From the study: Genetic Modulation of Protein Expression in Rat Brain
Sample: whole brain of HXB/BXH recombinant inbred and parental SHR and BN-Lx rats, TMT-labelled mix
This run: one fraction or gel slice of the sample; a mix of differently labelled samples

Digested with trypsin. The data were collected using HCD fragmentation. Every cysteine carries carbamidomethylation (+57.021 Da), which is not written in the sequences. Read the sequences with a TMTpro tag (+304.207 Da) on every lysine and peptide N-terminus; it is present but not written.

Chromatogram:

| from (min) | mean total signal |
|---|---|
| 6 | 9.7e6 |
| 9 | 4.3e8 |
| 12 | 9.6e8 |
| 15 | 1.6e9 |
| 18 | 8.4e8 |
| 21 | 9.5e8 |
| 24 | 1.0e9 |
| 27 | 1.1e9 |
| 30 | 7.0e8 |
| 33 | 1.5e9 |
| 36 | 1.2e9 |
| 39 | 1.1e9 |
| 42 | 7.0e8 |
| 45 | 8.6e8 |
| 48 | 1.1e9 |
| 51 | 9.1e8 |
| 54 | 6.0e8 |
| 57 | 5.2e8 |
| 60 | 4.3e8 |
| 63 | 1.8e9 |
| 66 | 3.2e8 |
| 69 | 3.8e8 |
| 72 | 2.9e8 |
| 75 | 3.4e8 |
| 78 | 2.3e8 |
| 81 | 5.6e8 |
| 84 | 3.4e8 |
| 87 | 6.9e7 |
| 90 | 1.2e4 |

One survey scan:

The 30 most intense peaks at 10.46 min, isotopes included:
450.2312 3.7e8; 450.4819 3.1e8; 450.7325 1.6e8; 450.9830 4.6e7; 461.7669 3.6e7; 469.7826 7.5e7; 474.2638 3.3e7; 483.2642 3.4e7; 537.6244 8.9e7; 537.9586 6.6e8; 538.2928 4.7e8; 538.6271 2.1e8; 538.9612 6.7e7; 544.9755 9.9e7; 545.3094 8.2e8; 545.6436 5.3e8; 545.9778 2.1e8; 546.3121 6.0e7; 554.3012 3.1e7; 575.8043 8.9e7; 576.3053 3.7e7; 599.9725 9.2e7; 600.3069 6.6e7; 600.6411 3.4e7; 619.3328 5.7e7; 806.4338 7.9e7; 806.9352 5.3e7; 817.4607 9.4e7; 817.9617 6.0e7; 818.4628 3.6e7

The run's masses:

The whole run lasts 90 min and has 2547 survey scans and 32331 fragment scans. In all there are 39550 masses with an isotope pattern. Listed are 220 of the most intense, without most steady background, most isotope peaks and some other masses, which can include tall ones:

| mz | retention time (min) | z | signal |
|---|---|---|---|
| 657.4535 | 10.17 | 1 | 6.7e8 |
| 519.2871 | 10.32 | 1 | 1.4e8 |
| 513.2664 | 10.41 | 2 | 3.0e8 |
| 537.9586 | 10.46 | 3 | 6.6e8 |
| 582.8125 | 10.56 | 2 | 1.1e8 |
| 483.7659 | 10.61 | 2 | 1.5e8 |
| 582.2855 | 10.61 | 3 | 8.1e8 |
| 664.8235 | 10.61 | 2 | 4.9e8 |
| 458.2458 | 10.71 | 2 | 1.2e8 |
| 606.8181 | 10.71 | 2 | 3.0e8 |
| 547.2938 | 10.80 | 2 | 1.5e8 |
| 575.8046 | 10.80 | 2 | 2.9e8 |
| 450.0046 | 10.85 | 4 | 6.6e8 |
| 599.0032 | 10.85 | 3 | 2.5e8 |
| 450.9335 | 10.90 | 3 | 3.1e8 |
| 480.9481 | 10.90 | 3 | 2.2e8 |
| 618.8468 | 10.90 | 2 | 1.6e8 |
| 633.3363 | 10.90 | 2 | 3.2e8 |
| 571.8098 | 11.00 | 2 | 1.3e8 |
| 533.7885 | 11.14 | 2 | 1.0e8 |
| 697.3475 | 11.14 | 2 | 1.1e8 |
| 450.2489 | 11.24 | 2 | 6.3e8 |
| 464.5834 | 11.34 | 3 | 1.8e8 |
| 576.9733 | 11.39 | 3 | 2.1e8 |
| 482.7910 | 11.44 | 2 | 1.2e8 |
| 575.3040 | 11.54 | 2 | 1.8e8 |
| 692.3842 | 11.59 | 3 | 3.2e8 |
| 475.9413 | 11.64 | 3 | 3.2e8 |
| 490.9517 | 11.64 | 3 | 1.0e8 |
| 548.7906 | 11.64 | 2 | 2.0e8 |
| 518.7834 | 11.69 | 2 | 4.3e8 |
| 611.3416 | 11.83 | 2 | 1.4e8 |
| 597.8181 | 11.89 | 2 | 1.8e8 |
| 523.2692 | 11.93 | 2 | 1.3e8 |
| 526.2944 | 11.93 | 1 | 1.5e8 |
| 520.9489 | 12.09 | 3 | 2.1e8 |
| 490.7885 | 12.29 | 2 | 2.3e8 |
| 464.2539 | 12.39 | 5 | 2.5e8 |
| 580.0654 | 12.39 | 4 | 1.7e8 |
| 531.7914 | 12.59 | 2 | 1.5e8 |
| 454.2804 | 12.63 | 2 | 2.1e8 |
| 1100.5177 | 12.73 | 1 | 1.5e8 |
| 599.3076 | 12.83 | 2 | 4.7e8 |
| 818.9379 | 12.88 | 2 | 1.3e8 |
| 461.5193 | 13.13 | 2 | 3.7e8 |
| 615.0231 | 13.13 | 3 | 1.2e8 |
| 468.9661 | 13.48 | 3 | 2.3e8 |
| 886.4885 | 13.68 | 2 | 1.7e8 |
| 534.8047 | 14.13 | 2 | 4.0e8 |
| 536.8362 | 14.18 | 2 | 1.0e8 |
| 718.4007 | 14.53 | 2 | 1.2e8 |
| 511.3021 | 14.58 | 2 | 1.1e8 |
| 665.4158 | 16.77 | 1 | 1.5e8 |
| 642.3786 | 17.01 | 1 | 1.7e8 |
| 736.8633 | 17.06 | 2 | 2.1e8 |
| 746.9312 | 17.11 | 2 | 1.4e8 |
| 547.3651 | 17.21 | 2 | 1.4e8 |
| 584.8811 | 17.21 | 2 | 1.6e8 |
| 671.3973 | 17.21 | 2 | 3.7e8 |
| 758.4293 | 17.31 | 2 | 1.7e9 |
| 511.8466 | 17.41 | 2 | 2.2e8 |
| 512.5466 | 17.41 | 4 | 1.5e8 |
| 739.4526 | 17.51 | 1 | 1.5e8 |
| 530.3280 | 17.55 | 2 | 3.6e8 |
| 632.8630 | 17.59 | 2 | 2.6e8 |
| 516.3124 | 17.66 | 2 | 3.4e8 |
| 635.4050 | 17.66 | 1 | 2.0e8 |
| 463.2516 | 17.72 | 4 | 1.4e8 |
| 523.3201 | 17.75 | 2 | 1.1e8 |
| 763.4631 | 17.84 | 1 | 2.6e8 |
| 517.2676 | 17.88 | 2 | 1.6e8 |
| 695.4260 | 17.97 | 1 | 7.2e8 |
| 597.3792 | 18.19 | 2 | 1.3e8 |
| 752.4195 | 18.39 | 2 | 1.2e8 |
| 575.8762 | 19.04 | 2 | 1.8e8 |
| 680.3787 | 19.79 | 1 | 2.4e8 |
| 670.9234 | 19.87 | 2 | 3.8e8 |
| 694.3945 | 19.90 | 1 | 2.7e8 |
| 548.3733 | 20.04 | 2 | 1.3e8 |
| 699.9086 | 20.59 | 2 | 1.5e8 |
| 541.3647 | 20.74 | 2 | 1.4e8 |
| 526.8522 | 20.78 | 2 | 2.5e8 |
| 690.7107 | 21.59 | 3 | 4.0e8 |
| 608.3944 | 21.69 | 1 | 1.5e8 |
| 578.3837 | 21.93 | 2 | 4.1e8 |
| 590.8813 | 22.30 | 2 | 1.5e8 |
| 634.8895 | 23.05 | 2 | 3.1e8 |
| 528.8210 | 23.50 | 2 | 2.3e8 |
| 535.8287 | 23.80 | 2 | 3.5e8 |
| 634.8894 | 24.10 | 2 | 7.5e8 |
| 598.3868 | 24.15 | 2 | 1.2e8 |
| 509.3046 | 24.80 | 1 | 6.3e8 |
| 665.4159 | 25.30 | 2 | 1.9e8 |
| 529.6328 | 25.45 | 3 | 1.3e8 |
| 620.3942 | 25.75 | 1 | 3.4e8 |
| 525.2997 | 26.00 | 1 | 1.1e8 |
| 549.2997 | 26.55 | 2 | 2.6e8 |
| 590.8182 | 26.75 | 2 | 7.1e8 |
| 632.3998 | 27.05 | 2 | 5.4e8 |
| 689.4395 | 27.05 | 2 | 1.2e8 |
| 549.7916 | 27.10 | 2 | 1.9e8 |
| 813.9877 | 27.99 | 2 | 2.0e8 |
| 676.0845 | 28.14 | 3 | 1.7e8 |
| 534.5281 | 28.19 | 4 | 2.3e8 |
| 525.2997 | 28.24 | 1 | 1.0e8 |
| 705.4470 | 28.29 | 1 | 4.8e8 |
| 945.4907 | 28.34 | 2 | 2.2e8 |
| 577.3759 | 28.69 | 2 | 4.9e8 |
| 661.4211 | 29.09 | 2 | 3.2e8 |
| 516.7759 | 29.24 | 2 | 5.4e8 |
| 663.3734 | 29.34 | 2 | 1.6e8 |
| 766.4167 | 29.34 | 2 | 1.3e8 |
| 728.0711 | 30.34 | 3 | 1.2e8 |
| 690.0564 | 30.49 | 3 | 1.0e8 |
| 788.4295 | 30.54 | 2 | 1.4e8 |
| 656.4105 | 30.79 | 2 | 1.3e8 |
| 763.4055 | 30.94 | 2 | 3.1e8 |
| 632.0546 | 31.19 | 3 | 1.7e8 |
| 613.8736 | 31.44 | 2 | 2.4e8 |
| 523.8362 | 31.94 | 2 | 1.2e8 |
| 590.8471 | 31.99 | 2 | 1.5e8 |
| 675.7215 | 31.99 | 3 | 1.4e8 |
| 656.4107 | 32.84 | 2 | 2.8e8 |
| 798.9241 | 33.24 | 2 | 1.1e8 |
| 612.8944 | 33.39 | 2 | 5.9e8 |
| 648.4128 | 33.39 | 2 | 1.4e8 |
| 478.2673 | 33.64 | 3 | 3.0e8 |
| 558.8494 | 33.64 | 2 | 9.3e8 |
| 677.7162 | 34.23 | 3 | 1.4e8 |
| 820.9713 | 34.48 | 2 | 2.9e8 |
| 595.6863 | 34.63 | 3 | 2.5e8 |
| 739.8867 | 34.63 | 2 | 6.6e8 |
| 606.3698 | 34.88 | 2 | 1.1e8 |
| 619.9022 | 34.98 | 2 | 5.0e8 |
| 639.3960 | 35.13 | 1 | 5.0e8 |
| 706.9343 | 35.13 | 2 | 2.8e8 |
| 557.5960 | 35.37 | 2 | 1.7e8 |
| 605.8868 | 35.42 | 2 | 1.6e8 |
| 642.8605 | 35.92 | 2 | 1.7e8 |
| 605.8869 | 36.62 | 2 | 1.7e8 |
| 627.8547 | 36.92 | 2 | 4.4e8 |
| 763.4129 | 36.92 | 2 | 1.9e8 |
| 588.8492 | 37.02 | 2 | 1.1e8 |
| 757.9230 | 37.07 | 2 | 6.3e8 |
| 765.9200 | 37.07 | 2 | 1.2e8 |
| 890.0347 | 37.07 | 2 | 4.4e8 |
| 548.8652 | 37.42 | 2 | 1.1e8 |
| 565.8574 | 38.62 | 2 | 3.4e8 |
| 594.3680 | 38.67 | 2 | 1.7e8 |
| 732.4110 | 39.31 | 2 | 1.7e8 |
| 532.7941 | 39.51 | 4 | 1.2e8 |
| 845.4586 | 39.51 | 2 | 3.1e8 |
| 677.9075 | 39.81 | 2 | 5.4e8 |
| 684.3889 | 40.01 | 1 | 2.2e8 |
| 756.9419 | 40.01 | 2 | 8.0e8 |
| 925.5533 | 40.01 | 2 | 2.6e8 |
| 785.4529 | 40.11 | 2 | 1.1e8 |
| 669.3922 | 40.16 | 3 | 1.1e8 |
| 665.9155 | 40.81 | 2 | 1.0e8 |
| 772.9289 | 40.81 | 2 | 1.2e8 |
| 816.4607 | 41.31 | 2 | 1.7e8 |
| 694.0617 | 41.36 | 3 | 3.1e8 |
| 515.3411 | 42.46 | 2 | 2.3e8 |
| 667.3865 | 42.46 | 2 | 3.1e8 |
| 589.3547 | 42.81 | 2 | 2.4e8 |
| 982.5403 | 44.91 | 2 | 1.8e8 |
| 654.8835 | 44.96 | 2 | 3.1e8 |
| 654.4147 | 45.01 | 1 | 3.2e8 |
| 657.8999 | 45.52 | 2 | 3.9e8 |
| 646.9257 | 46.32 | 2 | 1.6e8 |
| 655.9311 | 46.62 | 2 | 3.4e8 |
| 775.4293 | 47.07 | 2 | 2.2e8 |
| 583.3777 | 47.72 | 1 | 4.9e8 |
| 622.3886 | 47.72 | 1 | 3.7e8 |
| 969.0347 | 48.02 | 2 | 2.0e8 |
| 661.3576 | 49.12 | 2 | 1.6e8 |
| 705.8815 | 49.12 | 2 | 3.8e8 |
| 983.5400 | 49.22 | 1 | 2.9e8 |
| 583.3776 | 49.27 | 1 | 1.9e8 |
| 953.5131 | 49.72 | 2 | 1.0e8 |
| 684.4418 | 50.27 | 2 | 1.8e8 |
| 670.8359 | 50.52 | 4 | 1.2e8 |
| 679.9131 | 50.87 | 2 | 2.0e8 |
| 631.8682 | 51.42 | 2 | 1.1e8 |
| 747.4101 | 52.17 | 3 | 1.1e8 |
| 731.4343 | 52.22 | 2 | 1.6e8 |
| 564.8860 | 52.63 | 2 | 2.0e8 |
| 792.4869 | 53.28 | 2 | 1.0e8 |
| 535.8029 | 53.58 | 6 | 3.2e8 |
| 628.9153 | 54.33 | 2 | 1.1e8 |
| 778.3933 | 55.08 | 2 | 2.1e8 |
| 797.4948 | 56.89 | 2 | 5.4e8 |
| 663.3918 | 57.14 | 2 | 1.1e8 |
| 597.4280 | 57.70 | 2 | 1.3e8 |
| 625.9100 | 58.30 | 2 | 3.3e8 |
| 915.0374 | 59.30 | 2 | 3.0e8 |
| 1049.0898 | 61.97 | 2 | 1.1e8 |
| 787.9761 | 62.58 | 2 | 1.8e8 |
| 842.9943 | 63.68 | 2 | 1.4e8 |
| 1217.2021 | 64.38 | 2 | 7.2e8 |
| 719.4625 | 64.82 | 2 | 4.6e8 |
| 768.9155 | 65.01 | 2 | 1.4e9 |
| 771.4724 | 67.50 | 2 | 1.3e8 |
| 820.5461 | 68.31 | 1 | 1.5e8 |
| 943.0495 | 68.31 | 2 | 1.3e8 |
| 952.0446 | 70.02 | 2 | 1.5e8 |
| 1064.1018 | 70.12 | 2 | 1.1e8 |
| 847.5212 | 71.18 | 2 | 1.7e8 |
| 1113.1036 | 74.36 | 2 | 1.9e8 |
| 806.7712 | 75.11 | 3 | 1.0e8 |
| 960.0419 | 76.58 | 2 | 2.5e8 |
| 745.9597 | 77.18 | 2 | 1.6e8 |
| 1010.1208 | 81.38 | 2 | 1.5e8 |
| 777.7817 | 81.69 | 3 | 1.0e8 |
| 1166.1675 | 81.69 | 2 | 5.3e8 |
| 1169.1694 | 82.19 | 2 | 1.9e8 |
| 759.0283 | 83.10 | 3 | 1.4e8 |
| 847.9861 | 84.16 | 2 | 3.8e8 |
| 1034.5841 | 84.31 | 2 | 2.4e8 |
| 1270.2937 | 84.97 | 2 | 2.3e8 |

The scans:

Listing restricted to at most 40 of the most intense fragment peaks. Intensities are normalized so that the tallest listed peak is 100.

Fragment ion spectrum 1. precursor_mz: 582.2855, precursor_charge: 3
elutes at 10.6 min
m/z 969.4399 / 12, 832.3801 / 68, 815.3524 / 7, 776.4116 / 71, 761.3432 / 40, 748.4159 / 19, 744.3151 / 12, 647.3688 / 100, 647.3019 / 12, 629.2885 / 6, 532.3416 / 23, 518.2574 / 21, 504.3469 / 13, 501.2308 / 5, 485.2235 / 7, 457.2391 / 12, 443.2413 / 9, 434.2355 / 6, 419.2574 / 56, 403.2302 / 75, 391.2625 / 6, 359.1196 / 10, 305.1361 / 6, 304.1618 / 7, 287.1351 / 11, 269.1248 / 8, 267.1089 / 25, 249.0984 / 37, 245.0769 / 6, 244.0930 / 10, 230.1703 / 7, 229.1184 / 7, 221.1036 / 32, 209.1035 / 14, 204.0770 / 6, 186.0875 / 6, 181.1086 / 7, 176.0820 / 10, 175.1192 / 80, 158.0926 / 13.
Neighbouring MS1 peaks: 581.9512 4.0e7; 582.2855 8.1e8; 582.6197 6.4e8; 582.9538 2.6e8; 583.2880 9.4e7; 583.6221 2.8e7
Likeliest peptide: NIDEHANEDVER
Certainty: very strong, 99%
What each peak is: 158.0926 [y1-NH3], 175.1192 [y1], 181.1086 [int. HA-CO], 186.0875 [int. AN], 209.1035 [int. HA], 229.1184 [int. ID], 244.0930 [int. NE], 245.0769 [int. DE], 249.0984 [int. EH-H2O], 267.1089 [int. EH], 287.1351 [y2-NH3], 304.1618 [y2], 359.1196 [int. NED], 391.2625 [a1], 403.2302 [y3], 419.2574 [b1], 457.2391 [b5^2], 485.2235 [y8^2], 501.2308 [y4-NH3], 504.3469 [a2], 518.2574 [y4], 532.3416 [b2], 629.2885 [y5-H2O], 647.3019 [y5], 647.3688 [b3], 744.3151 [y6-NH3], 748.4159 [a4], 761.3432 [y6], 776.4116 [b4], 815.3524 [y7-NH3], 832.3801 [y7], 969.4399 [y8]

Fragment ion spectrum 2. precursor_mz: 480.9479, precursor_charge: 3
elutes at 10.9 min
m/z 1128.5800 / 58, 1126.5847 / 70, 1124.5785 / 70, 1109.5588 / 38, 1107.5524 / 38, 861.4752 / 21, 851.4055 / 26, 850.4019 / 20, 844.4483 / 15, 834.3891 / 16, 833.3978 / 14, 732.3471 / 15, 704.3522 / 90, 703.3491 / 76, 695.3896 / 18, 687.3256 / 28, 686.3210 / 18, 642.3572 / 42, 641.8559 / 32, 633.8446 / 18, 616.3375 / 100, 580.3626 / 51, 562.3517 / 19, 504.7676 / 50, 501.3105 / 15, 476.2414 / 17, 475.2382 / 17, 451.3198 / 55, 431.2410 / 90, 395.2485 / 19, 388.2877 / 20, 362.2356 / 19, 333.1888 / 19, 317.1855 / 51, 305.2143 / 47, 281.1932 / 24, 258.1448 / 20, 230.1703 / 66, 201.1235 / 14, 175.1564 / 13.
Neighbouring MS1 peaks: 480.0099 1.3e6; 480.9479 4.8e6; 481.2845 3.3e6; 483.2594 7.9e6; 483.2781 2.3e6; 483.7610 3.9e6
Likeliest peptide: GRDLDEK
Certainty: very strong, 99%
What each peak is: 305.2143 [whole tag], 317.1855 [b3^2], 362.2356 [b1], 431.2410 [b5^2], 451.3198 [y1], 501.3105 [b2-NH3], 562.3517 [y2-H2O], 580.3626 [y2], 616.3375 [b3-NH3], 695.3896 [y3], 844.4483 [b5-NH3], 861.4752 [b5]

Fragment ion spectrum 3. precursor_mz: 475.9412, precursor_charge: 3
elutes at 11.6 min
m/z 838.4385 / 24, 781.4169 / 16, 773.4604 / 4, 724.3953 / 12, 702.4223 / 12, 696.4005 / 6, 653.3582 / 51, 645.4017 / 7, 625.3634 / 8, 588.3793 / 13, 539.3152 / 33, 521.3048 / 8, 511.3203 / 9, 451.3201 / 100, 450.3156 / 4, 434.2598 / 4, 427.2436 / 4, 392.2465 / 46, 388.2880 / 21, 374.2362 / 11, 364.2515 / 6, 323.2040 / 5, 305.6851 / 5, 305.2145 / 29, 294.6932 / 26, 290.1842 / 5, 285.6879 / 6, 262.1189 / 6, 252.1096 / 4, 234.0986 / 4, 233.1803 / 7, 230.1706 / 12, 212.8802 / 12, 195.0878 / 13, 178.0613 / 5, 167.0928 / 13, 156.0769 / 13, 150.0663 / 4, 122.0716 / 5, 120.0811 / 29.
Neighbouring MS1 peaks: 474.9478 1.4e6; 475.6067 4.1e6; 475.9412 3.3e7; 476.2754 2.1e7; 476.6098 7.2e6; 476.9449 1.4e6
Likeliest peptide: SFNAGGHK
Certainty: very strong, 99%
What each peak is: 120.0811 [imm. F], 167.0928 [int. GH-CO], 195.0878 [int. GH], 252.1096 [int. GGH], 262.1189 [int. FN], 294.6932 [y2^2], 305.2145 [whole tag], 323.2040 [y3^2], 364.2515 [a1], 392.2465 [b1], 451.3201 [y1], 511.3203 [a2], 521.3048 [b2-H2O], 539.3152 [b2], 588.3793 [y2], 625.3634 [a3], 645.4017 [y3], 653.3582 [b3], 696.4005 [a4], 702.4223 [y4], 724.3953 [b4], 773.4604 [y5], 781.4169 [b5], 838.4385 [b6]

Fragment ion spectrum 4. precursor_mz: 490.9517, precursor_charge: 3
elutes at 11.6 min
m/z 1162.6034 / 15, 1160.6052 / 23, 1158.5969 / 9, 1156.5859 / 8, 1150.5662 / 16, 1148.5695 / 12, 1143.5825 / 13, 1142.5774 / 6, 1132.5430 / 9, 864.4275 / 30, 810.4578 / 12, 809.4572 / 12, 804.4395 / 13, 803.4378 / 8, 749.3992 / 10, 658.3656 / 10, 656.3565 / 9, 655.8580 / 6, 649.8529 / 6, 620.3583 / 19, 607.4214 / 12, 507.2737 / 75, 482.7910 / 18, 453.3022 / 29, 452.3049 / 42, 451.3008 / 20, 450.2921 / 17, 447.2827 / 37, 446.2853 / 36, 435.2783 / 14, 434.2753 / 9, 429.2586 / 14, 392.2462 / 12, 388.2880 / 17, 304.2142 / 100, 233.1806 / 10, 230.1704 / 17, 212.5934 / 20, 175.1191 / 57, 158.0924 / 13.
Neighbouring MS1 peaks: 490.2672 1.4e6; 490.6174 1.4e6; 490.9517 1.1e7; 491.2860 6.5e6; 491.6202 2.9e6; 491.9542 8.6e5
Likeliest peptide: SDLEDKR
Certainty: very strong, 99%
What each peak is: 158.0924 [y1-NH3], 175.1191 [y1], 304.2142 [y2^2], 392.2462 [b1], 482.7910 [y5^2], 507.2737 [b2], 607.4214 [y2], 620.3583 [b3], 749.3992 [b4], 864.4275 [b5]

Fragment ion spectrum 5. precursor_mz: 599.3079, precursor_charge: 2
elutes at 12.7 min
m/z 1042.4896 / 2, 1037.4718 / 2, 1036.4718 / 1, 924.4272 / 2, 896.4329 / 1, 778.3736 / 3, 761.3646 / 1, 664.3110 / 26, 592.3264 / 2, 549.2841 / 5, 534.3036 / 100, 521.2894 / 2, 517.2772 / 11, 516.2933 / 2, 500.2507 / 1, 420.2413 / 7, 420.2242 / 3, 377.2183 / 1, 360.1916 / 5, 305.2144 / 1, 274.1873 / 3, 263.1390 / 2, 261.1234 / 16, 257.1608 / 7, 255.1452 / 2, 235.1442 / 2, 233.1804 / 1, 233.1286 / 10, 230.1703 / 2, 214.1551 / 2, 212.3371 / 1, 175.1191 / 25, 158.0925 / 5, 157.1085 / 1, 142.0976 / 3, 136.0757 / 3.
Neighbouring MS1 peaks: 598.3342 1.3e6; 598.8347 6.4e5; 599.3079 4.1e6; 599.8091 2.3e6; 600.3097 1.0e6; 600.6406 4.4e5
Likeliest peptide: DEDPYVR
Certainty: very strong, 99%
What each peak is: 136.0757 [imm. Y], 157.1085 [y1-H2O], 158.0925 [y1-NH3], 175.1191 [y1], 233.1286 [int. PY-CO], 235.1442 [int. YV-CO], 257.1608 [y2-NH3], 261.1234 [int. PY], 263.1390 [int. YV], 274.1873 [y2], 305.2144 [whole tag], 360.1916 [int. PYV], 420.2242 [y3-NH3], 420.2413 [b1], 516.2933 [y4-H2O], 517.2772 [y4-NH3], 521.2894 [a2], 534.3036 [y4], 549.2841 [b2], 664.3110 [b3], 761.3646 [b4], 778.3736 [y6], 896.4329 [a5], 924.4272 [b5]

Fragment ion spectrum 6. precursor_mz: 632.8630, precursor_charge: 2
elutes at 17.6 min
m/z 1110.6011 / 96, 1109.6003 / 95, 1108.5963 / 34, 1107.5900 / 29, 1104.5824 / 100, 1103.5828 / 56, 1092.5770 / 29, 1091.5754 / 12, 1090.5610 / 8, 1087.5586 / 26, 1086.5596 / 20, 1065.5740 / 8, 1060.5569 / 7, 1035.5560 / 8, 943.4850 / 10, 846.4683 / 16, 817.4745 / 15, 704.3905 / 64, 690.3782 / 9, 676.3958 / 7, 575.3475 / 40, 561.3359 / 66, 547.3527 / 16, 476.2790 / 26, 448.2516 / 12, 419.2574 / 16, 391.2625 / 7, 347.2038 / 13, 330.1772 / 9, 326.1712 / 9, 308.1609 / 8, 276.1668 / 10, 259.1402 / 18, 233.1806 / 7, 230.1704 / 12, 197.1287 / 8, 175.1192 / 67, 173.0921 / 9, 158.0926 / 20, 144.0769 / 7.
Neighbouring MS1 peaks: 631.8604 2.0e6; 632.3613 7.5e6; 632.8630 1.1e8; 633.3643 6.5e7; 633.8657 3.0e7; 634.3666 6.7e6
Likeliest peptide: NGVELTATR
Certainty: very strong, 99%
What each peak is: 158.0926 [y1-NH3], 173.0921 [int. TA], 175.1192 [y1], 259.1402 [y2-NH3], 276.1668 [y2], 330.1772 [y3-NH3], 347.2038 [y3], 391.2625 [a1], 419.2574 [b1], 448.2516 [y4], 476.2790 [b2], 547.3527 [a3], 561.3359 [y5], 575.3475 [b3], 676.3958 [a4], 690.3782 [y6], 704.3905 [b4], 817.4745 [b5], 846.4683 [y8]

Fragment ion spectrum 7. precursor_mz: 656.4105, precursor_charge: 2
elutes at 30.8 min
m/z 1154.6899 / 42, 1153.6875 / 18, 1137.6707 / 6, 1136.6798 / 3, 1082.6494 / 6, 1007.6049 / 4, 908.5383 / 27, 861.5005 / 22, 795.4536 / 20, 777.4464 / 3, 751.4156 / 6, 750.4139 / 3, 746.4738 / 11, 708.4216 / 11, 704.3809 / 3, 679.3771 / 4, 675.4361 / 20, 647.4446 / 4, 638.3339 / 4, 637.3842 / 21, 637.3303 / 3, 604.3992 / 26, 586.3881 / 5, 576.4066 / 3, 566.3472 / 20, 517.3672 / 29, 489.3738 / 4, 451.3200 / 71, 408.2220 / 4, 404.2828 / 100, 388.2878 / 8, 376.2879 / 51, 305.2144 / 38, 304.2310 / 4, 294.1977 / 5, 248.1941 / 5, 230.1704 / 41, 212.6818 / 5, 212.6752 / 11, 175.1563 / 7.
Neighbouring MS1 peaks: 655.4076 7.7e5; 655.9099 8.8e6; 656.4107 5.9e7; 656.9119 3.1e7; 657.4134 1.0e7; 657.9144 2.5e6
Likeliest peptide: VLSAADK
Certainty: very strong, 99%
What each peak is: 305.2144 [whole tag], 376.2879 [a1], 404.2828 [b1], 451.3200 [y1], 489.3738 [a2], 517.3672 [b2], 566.3472 [y2], 576.4066 [a3], 586.3881 [b3-H2O], 604.3992 [b3], 637.3842 [y3], 647.4446 [a4], 675.4361 [b4], 708.4216 [y4], 746.4738 [b5], 777.4464 [y5-H2O], 795.4536 [y5], 861.5005 [b6], 908.5383 [y6]

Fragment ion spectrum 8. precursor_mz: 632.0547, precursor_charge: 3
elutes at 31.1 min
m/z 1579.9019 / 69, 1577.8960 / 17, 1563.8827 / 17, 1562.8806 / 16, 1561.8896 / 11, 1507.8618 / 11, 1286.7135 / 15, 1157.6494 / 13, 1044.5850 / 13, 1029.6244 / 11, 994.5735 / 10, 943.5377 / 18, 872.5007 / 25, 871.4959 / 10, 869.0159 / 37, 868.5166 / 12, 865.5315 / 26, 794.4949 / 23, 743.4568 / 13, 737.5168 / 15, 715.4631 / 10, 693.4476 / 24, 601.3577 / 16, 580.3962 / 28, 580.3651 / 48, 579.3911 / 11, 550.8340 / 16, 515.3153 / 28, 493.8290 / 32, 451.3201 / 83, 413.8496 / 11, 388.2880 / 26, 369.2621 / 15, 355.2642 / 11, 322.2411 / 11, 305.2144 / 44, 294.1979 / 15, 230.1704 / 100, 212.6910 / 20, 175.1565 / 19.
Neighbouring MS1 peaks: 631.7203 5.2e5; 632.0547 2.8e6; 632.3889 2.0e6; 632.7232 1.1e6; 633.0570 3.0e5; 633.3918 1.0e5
Likeliest peptide: KYEATLEK
Certainty: very strong, 99%
What each peak is: 305.2144 [whole tag], 369.2621 [b1^2], 451.3201 [y1], 515.3153 [b3^2], 550.8340 [b4^2], 580.3651 [y2], 601.3577 [b5^2], 693.4476 [y3], 737.5168 [b1], 794.4949 [y4], 865.5315 [y5], 994.5735 [y6], 1029.6244 [b3]

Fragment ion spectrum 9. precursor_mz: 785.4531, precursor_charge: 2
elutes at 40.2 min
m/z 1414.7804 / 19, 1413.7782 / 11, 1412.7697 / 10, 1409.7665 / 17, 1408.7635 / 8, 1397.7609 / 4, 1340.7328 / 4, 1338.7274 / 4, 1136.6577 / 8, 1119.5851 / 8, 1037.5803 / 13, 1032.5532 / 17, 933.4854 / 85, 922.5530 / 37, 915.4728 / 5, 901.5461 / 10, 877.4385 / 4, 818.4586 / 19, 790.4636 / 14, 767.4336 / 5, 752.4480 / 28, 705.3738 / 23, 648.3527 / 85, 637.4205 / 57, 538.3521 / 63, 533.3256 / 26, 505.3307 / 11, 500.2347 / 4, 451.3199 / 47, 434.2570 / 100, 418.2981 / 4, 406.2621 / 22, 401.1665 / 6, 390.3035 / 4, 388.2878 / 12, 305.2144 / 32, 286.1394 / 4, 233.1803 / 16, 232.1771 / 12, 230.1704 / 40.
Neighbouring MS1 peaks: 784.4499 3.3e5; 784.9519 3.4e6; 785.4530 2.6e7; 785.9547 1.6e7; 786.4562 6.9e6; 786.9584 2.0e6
Likeliest peptide: EVDGLDVSK
Certainty: very strong, 99%
What each peak is: 286.1394 [int. DGL], 305.2144 [whole tag], 401.1665 [int. DGLD], 406.2621 [a1], 434.2570 [b1], 451.3199 [y1], 505.3307 [a2], 533.3256 [b2], 538.3521 [y2], 637.4205 [y3], 648.3527 [b3], 705.3738 [b4], 752.4480 [y4], 790.4636 [a5], 818.4586 [b5], 915.4728 [b6-H2O], 922.5530 [y6], 933.4854 [b6], 1032.5532 [b7], 1037.5803 [y7], 1119.5851 [b8], 1136.6577 [y8]

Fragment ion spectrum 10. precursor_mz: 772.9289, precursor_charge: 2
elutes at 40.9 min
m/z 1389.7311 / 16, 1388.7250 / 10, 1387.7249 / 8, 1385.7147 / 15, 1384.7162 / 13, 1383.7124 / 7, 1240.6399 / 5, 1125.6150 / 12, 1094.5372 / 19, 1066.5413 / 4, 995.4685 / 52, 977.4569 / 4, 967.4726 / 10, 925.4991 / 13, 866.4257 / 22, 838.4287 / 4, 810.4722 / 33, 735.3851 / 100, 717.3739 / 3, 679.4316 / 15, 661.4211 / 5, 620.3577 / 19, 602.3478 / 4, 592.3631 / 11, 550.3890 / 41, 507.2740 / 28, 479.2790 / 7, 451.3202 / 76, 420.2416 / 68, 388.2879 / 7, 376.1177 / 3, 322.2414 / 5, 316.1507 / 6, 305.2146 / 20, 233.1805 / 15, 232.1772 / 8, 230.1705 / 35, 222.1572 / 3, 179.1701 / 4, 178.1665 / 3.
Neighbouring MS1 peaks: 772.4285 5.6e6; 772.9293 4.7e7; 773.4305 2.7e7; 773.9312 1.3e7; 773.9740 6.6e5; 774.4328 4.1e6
Likeliest peptide: DSLDMEVK
Certainty: very strong, 99%
What each peak is: 305.2146 [whole tag], 316.1507 [int. SLD], 376.1177 [int. DME], 420.2416 [b1], 451.3202 [y1], 479.2790 [a2], 507.2740 [b2], 550.3890 [y2], 592.3631 [a3], 602.3478 [b3-H2O], 620.3577 [b3], 661.4211 [y3-H2O], 679.4316 [y3], 717.3739 [b4-H2O], 735.3851 [b4], 810.4722 [y4], 838.4287 [a5], 866.4257 [b5], 925.4991 [y5], 967.4726 [a6], 977.4569 [b6-H2O], 995.4685 [b6], 1066.5413 [a7], 1094.5372 [b7], 1125.6150 [y7]

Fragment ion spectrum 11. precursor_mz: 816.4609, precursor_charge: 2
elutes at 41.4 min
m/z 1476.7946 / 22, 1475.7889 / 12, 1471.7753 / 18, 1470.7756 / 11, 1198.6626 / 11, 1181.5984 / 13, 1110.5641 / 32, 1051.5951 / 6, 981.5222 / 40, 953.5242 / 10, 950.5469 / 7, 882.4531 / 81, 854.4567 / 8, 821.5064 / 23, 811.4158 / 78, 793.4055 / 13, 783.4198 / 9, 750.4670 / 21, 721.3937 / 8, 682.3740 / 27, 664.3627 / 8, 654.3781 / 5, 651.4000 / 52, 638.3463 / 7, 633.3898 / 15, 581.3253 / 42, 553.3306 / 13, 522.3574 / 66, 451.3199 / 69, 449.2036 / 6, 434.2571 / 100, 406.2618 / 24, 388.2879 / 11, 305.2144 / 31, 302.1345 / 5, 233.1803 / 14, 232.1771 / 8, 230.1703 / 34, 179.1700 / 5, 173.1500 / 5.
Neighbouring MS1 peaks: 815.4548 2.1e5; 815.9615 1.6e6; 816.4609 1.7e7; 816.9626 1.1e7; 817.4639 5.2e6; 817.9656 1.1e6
Likeliest peptide: EFTEAVEAK
Certainty: very strong, 99%
What each peak is: 302.1345 [int. TEA], 305.2144 [whole tag], 406.2618 [a1], 434.2571 [b1], 449.2036 [int. FTEA], 451.3199 [y1], 522.3574 [y2], 553.3306 [a2], 581.3253 [b2], 633.3898 [y3-H2O], 651.4000 [y3], 654.3781 [a3], 664.3627 [b3-H2O], 682.3740 [b3], 750.4670 [y4], 783.4198 [a4], 793.4055 [b4-H2O], 811.4158 [b4], 821.5064 [y5], 854.4567 [a5], 882.4531 [b5], 950.5469 [y6], 953.5242 [a6], 981.5222 [b6], 1051.5951 [y7], 1110.5641 [b7], 1181.5984 [b8], 1198.6626 [y8]

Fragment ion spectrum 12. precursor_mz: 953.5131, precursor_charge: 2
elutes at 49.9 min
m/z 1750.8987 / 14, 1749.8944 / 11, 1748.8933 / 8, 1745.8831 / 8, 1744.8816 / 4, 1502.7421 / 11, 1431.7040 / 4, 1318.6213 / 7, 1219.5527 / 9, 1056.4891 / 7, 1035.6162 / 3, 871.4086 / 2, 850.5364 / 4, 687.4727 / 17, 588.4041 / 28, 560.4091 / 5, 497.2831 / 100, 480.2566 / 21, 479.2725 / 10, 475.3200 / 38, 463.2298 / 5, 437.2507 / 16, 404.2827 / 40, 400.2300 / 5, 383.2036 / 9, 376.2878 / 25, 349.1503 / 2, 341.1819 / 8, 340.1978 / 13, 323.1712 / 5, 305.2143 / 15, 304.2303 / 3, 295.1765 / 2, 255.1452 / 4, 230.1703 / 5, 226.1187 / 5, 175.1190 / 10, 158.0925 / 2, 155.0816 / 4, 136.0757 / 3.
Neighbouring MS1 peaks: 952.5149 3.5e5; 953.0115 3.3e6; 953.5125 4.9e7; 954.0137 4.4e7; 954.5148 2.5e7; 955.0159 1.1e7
Likeliest peptide: VALVYGQMNEPPGAR
Certainty: very strong, 99%
What each peak is: 136.0757 [imm. Y], 155.0816 [int. PG], 158.0925 [y1-NH3], 175.1190 [y1], 226.1187 [int. PGA], 305.2143 [whole tag], 323.1712 [int. PPGA], 349.1503 [int. YGQ], 376.2878 [a1], 383.2036 [y4-NH3], 400.2300 [y4], 404.2827 [b1], 475.3200 [b2], 480.2566 [y5-NH3], 497.2831 [y5], 560.4091 [a3], 588.4041 [b3], 687.4727 [b4], 850.5364 [b5], 871.4086 [y8], 1035.6162 [b7], 1056.4891 [y10], 1219.5527 [y11], 1318.6213 [y12], 1431.7040 [y13], 1502.7421 [y14]

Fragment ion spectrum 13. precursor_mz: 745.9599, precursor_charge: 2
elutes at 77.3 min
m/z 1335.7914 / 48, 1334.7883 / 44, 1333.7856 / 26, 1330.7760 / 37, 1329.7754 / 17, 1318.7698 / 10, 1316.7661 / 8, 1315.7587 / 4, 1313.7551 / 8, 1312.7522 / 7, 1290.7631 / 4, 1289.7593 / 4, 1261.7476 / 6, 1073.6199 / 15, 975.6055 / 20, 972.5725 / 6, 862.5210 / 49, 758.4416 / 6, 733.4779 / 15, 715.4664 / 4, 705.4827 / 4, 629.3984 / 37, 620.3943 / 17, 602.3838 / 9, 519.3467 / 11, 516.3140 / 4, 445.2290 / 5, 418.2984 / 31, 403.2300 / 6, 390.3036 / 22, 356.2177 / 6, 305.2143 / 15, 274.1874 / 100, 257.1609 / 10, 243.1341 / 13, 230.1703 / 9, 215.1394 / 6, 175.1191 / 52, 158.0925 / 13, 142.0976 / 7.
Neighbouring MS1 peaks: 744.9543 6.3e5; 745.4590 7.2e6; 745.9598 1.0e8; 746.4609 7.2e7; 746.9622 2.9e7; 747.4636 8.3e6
Likeliest peptide: LTTLELLEVR
Certainty: very strong, 99%
What each peak is: 158.0925 [y1-NH3], 175.1191 [y1], 215.1394 [int. TL], 243.1341 [int. LE], 257.1609 [y2-NH3], 274.1874 [y2], 305.2143 [whole tag], 356.2177 [int. LEL], 390.3036 [a1], 403.2300 [y3], 418.2984 [b1], 445.2290 [int. TTLE], 516.3140 [y4], 519.3467 [b2], 602.3838 [b3-H2O], 620.3943 [b3], 629.3984 [y5], 705.4827 [a4], 715.4664 [b4-H2O], 733.4779 [b4], 758.4416 [y6], 862.5210 [b5], 972.5725 [y8], 975.6055 [b6], 1073.6199 [y9]

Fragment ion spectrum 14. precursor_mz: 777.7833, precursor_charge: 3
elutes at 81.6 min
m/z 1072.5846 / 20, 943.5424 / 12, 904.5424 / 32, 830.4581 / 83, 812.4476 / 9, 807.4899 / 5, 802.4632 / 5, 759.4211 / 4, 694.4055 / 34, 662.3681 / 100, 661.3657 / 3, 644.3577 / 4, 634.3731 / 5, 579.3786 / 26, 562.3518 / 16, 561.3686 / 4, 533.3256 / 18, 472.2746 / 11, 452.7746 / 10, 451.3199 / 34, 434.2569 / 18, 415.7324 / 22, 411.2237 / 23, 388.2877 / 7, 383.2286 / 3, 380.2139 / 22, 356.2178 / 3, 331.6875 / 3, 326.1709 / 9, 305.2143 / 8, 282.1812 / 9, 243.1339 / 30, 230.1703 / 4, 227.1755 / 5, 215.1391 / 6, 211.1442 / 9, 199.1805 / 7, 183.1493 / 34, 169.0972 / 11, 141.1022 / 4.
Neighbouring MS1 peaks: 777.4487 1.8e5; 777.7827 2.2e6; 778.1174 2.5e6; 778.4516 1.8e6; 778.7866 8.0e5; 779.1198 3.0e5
Likeliest peptide: EVEPALELLEPIDQK
Certainty: very strong, 99%
What each peak is: 141.1022 [int. PA-CO], 169.0972 [int. PA], 183.1493 [int. PI-CO], 199.1805 [int. LL-CO], 211.1442 [int. PI], 215.1391 [int. LE-CO], 227.1755 [int. LL], 243.1339 [int. LE], 282.1812 [int. PAL], 305.2143 [whole tag], 326.1709 [int. VEP], 356.2178 [int. LEL], 411.2237 [int. EPAL], 434.2569 [b1], 451.3199 [y1], 452.7746 [y5^2], 533.3256 [b2], 561.3686 [y2-H2O], 562.3518 [y2-NH3], 579.3786 [y2], 634.3731 [a3], 644.3577 [b3-H2O], 662.3681 [b3], 694.4055 [y3], 759.4211 [b4], 802.4632 [a5], 807.4899 [y4], 812.4476 [b5-H2O], 830.4581 [b5], 904.5424 [y5], 943.5424 [b6], 1072.5846 [b7]

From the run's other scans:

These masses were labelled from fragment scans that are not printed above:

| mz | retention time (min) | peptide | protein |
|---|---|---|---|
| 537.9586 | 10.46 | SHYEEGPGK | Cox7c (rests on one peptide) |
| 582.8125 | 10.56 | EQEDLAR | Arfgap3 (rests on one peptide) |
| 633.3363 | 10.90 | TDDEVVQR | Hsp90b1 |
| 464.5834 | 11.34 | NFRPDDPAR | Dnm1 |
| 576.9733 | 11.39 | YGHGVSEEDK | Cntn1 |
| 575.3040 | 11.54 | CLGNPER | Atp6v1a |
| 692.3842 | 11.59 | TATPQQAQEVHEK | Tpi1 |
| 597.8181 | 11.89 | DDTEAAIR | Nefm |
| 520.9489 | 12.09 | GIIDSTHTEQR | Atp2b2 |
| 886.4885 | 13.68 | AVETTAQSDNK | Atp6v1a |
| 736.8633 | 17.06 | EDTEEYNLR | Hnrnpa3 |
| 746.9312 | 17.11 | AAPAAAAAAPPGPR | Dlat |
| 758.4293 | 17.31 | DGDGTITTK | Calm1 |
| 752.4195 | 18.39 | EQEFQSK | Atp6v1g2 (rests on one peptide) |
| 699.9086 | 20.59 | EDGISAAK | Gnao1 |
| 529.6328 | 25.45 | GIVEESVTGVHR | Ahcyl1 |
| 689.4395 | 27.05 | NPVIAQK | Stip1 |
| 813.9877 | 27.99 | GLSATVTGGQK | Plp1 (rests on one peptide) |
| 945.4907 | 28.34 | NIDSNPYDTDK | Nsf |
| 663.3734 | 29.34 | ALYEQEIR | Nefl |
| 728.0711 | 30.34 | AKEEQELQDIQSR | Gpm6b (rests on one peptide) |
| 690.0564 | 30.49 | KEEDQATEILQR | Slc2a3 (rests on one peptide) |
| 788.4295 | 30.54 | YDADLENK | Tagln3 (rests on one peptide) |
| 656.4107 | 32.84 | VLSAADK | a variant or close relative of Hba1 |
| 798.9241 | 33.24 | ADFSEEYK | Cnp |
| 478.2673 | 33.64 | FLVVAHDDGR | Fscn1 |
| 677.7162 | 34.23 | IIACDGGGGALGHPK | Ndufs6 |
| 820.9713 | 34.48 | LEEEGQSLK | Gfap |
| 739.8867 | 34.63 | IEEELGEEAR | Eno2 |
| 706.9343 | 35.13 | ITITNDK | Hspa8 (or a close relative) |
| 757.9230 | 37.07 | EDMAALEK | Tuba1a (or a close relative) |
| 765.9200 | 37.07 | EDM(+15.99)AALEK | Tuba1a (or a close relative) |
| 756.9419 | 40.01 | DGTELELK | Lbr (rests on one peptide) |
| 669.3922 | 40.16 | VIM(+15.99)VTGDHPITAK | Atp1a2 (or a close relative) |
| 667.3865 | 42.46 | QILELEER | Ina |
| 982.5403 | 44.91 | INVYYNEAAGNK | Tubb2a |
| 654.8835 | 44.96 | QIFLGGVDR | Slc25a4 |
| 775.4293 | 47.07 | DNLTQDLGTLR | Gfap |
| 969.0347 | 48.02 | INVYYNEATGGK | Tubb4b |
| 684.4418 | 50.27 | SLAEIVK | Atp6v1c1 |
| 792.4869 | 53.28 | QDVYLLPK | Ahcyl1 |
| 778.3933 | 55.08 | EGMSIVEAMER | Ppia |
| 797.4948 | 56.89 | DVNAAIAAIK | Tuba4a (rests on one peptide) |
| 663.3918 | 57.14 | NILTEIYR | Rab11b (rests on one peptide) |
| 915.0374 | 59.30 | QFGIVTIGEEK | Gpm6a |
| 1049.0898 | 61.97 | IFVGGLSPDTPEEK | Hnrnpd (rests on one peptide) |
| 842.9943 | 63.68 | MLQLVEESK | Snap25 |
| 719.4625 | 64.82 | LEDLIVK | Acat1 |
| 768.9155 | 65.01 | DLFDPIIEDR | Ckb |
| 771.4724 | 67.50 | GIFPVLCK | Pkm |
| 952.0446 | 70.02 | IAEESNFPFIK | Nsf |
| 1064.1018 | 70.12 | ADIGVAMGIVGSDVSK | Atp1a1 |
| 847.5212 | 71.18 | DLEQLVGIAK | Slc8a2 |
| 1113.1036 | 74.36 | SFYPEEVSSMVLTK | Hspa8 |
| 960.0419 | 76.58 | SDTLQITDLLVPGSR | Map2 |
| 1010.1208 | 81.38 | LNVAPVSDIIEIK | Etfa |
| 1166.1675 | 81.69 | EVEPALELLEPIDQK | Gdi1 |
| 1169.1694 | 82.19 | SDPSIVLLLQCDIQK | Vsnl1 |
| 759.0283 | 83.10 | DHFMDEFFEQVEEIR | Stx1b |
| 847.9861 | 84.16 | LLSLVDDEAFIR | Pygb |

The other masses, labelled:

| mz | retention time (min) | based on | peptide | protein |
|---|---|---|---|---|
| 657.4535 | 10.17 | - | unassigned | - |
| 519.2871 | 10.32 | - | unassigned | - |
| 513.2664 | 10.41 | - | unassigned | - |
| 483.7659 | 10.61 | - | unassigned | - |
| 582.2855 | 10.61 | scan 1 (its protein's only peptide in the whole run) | NIDEHANEDVER | Rab10 (rests on one peptide) |
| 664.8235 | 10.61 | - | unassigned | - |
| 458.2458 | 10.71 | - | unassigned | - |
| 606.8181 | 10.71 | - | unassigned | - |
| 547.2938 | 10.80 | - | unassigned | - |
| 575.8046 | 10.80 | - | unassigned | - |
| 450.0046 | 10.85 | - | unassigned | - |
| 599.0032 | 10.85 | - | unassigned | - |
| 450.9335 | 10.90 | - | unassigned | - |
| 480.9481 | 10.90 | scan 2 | GRDLDEK | Map1a |
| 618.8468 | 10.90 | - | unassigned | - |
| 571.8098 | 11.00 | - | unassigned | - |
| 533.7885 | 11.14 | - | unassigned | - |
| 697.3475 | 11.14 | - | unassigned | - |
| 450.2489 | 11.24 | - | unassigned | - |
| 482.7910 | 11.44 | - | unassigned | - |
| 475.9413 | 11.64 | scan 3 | SFNAGGHK | Vdac2 |
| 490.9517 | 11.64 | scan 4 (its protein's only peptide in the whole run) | SDLEDKR | Rala (rests on one peptide) |
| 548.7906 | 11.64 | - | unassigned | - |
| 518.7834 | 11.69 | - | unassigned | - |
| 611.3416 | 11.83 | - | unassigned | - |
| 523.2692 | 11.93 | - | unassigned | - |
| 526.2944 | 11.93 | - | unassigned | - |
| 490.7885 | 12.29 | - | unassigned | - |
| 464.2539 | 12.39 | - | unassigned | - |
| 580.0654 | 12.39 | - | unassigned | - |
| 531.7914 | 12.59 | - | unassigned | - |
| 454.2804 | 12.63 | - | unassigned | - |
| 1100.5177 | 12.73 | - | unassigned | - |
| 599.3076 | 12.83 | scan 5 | DEDPYVR | Ap2b1 (or a close relative) |
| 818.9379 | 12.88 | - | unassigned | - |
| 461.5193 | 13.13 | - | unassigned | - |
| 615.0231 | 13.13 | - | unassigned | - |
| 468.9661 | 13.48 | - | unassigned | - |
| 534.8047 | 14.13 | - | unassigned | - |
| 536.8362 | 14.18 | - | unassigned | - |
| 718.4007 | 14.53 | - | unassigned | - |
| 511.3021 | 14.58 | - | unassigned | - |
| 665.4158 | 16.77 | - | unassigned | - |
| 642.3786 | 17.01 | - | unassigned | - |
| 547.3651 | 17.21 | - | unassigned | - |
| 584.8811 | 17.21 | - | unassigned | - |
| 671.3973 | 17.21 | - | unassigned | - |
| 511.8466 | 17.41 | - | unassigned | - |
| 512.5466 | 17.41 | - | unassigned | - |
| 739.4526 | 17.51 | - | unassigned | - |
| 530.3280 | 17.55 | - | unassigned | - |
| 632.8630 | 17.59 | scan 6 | NGVELTATR | Nptn |
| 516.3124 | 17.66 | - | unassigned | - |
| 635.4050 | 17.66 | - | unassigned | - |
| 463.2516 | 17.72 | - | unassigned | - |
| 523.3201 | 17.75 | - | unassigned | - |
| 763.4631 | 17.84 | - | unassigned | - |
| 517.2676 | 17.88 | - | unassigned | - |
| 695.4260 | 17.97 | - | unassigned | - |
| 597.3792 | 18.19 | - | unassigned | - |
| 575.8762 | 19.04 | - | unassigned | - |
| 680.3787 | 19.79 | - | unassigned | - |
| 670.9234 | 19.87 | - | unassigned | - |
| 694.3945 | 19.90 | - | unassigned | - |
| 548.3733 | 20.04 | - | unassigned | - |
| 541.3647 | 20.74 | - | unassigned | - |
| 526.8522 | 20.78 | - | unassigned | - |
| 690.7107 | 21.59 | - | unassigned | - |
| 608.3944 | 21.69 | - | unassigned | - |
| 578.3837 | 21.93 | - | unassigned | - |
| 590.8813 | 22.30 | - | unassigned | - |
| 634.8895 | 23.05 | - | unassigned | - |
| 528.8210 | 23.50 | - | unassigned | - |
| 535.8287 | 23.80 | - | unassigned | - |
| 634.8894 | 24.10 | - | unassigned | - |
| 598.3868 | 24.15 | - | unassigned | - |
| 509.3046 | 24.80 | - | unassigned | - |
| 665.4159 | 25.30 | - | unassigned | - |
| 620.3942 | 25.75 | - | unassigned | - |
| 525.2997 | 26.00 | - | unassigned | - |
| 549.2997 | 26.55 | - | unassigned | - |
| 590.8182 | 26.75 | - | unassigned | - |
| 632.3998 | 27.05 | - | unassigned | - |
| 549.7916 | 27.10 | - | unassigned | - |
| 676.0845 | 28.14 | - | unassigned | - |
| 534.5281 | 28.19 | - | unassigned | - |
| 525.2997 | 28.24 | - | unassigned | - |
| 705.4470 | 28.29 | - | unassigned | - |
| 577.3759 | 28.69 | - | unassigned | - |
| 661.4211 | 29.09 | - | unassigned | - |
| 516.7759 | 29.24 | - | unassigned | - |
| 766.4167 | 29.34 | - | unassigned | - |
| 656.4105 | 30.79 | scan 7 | VLSAADK | a variant or close relative of Hba1 |
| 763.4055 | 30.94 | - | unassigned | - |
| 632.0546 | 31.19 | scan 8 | KYEATLEK | Alb |
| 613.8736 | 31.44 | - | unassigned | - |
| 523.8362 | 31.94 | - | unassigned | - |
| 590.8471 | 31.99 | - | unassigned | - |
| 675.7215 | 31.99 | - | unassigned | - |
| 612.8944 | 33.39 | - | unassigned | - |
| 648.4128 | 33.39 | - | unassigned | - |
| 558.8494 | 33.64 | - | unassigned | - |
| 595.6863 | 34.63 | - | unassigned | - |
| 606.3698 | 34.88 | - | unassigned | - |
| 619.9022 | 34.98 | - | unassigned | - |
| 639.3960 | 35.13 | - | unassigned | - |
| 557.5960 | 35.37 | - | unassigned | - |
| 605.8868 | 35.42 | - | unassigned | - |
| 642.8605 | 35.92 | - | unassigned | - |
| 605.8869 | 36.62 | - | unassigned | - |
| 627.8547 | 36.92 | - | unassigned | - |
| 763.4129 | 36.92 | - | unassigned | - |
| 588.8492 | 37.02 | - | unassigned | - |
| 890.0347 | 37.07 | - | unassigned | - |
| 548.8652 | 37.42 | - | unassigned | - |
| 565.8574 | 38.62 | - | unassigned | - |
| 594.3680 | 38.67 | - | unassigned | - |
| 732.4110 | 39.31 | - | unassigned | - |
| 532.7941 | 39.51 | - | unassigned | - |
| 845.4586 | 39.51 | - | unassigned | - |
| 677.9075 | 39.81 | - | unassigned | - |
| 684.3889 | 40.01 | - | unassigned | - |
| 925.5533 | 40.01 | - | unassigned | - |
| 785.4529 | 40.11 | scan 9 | EVDGLDVSK | Dync1h1 |
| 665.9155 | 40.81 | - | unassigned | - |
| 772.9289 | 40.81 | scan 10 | DSLDMEVK | Sh3gl2 |
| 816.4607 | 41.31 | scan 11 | EFTEAVEAK | Phb1 |
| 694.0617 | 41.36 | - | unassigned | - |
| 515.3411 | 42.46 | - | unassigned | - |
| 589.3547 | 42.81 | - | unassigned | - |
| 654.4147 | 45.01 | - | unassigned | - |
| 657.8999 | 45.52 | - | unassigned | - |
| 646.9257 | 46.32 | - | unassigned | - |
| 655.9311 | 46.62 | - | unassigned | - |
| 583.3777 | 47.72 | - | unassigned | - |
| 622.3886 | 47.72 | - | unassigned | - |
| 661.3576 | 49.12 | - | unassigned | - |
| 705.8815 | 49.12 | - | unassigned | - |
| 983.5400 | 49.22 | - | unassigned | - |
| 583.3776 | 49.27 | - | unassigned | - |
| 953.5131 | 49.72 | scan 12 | VALVYGQMNEPPGAR | Atp5f1b |
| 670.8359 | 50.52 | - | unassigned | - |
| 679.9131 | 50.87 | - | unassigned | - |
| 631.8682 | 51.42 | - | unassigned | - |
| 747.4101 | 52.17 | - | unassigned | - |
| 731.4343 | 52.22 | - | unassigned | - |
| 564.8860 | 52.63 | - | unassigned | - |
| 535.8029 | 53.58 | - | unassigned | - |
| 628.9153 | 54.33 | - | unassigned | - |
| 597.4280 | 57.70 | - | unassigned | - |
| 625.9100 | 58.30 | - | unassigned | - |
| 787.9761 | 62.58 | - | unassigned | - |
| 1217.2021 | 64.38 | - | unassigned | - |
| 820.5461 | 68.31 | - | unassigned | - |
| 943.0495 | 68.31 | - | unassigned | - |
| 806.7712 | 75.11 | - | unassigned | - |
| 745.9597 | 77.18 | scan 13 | LTTLELLEVR | Sptbn1 |
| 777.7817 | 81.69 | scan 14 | EVEPALELLEPIDQK | Gdi1 |
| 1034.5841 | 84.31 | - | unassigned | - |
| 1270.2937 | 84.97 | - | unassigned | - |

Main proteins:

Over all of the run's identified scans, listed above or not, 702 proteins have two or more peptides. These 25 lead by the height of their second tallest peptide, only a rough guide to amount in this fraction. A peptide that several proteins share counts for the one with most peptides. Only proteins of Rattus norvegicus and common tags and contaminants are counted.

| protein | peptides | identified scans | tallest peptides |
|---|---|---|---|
| Tubulin alpha-1A chain (Tuba1a, P68370) (or a close relative) | 8 | 67 | 6.3e8 4.3e8 1.2e8 |
| Microtubule-associated protein 2 (Map2, P15146) | 5 | 12 | 3.6e8 2.5e8 9.7e7 |
| Glial fibrillary acidic protein (Gfap, P47819) | 4 | 15 | 2.9e8 2.2e8 5.6e6 |
| Heat shock cognate 71 kDa protein (Hspa8, P63018) | 8 | 50 | 2.8e8 1.9e8 3.2e7 |
| V-type proton ATPase catalytic subunit A (Atp6v1a, A0A1W2Q641) | 5 | 8 | 1.8e8 1.7e8 8.6e6 |
| Vesicle-fusing ATPase (Nsf, Q9QUL6) | 4 | 16 | 2.2e8 1.5e8 4.7e7 |
| ATP synthase F(1) complex catalytic subunit beta, mitochondrial (Atp5f1b, P10719) | 9 | 34 | 1.2e8 1.0e8 8.4e6 |
| Spectrin beta chain (Sptbn1, A6JQC5) | 13 | 25 | 1.6e8 1.0e8 1.9e7 |
| S-adenosylhomocysteine hydrolase-like protein 1 (Ahcyl1, B5DFN2) | 4 | 9 | 1.3e8 1.0e8 2.8e6 |
| Elongation factor 1-alpha 1 (Eef1a1, P62630) | 3 | 7 | 1.2e8 1.0e8 2.1e6 |
| Synapsin-2 (Syn2, Q63537) | 5 | 28 | 1.3e8 9.9e7 2.4e7 |
| Neuronal membrane glycoprotein M6-a (Gpm6a, Q812E9) | 3 | 7 | 3.0e8 9.2e7 4.6e7 |
| Reticulon-1 (Rtn1, Q64548) | 2 | 9 | 9.4e7 9.0e7 |
| Dynamin-1 (Dnm1, P21575) | 6 | 17 | 1.8e8 8.6e7 1.3e7 |
| Spectrin alpha chain, non-erythrocytic 1 (Sptan1, P16086) | 12 | 26 | 8.8e7 8.5e7 2.4e7 |
| Hemoglobin subunit alpha-1/2 (Hba1, P01946) | 5 | 25 | 2.8e8 8.3e7 7.5e7 |
| Rab GDP dissociation inhibitor alpha (Gdi1, P50398) | 6 | 35 | 5.3e8 7.3e7 7.0e7 |
| Prohibitin 1 (Phb1, P67779) | 2 | 5 | 1.7e8 7.1e7 |
| Actin, cytoplasmic 2 (Actg1, P63259) (or a close relative) | 8 | 27 | 8.0e7 7.0e7 5.8e7 |
| Cytoplasmic dynein 1 heavy chain 1 (Dync1h1, P38650) | 16 | 31 | 1.1e8 6.4e7 2.5e7 |
| Microtubule-associated protein 1A (Map1a, P34926) | 7 | 15 | 2.2e8 6.4e7 4.3e7 |
| Microtubule-associated protein 6 (Map6, Q63560) | 4 | 9 | 8.0e7 6.1e7 2.9e7 |
| 60 kDa heat shock protein, mitochondrial (Hspd1, P63039) | 7 | 20 | 5.7e7 4.8e7 2.5e7 |
| Dihydropyrimidinase-related protein 2 (Dpysl2, A0A8I6ANE0) | 5 | 19 | 4.6e8 4.4e7 3.5e7 |
| Calnexin (Canx, P35565) | 3 | 7 | 6.5e7 4.1e7 3.8e5 |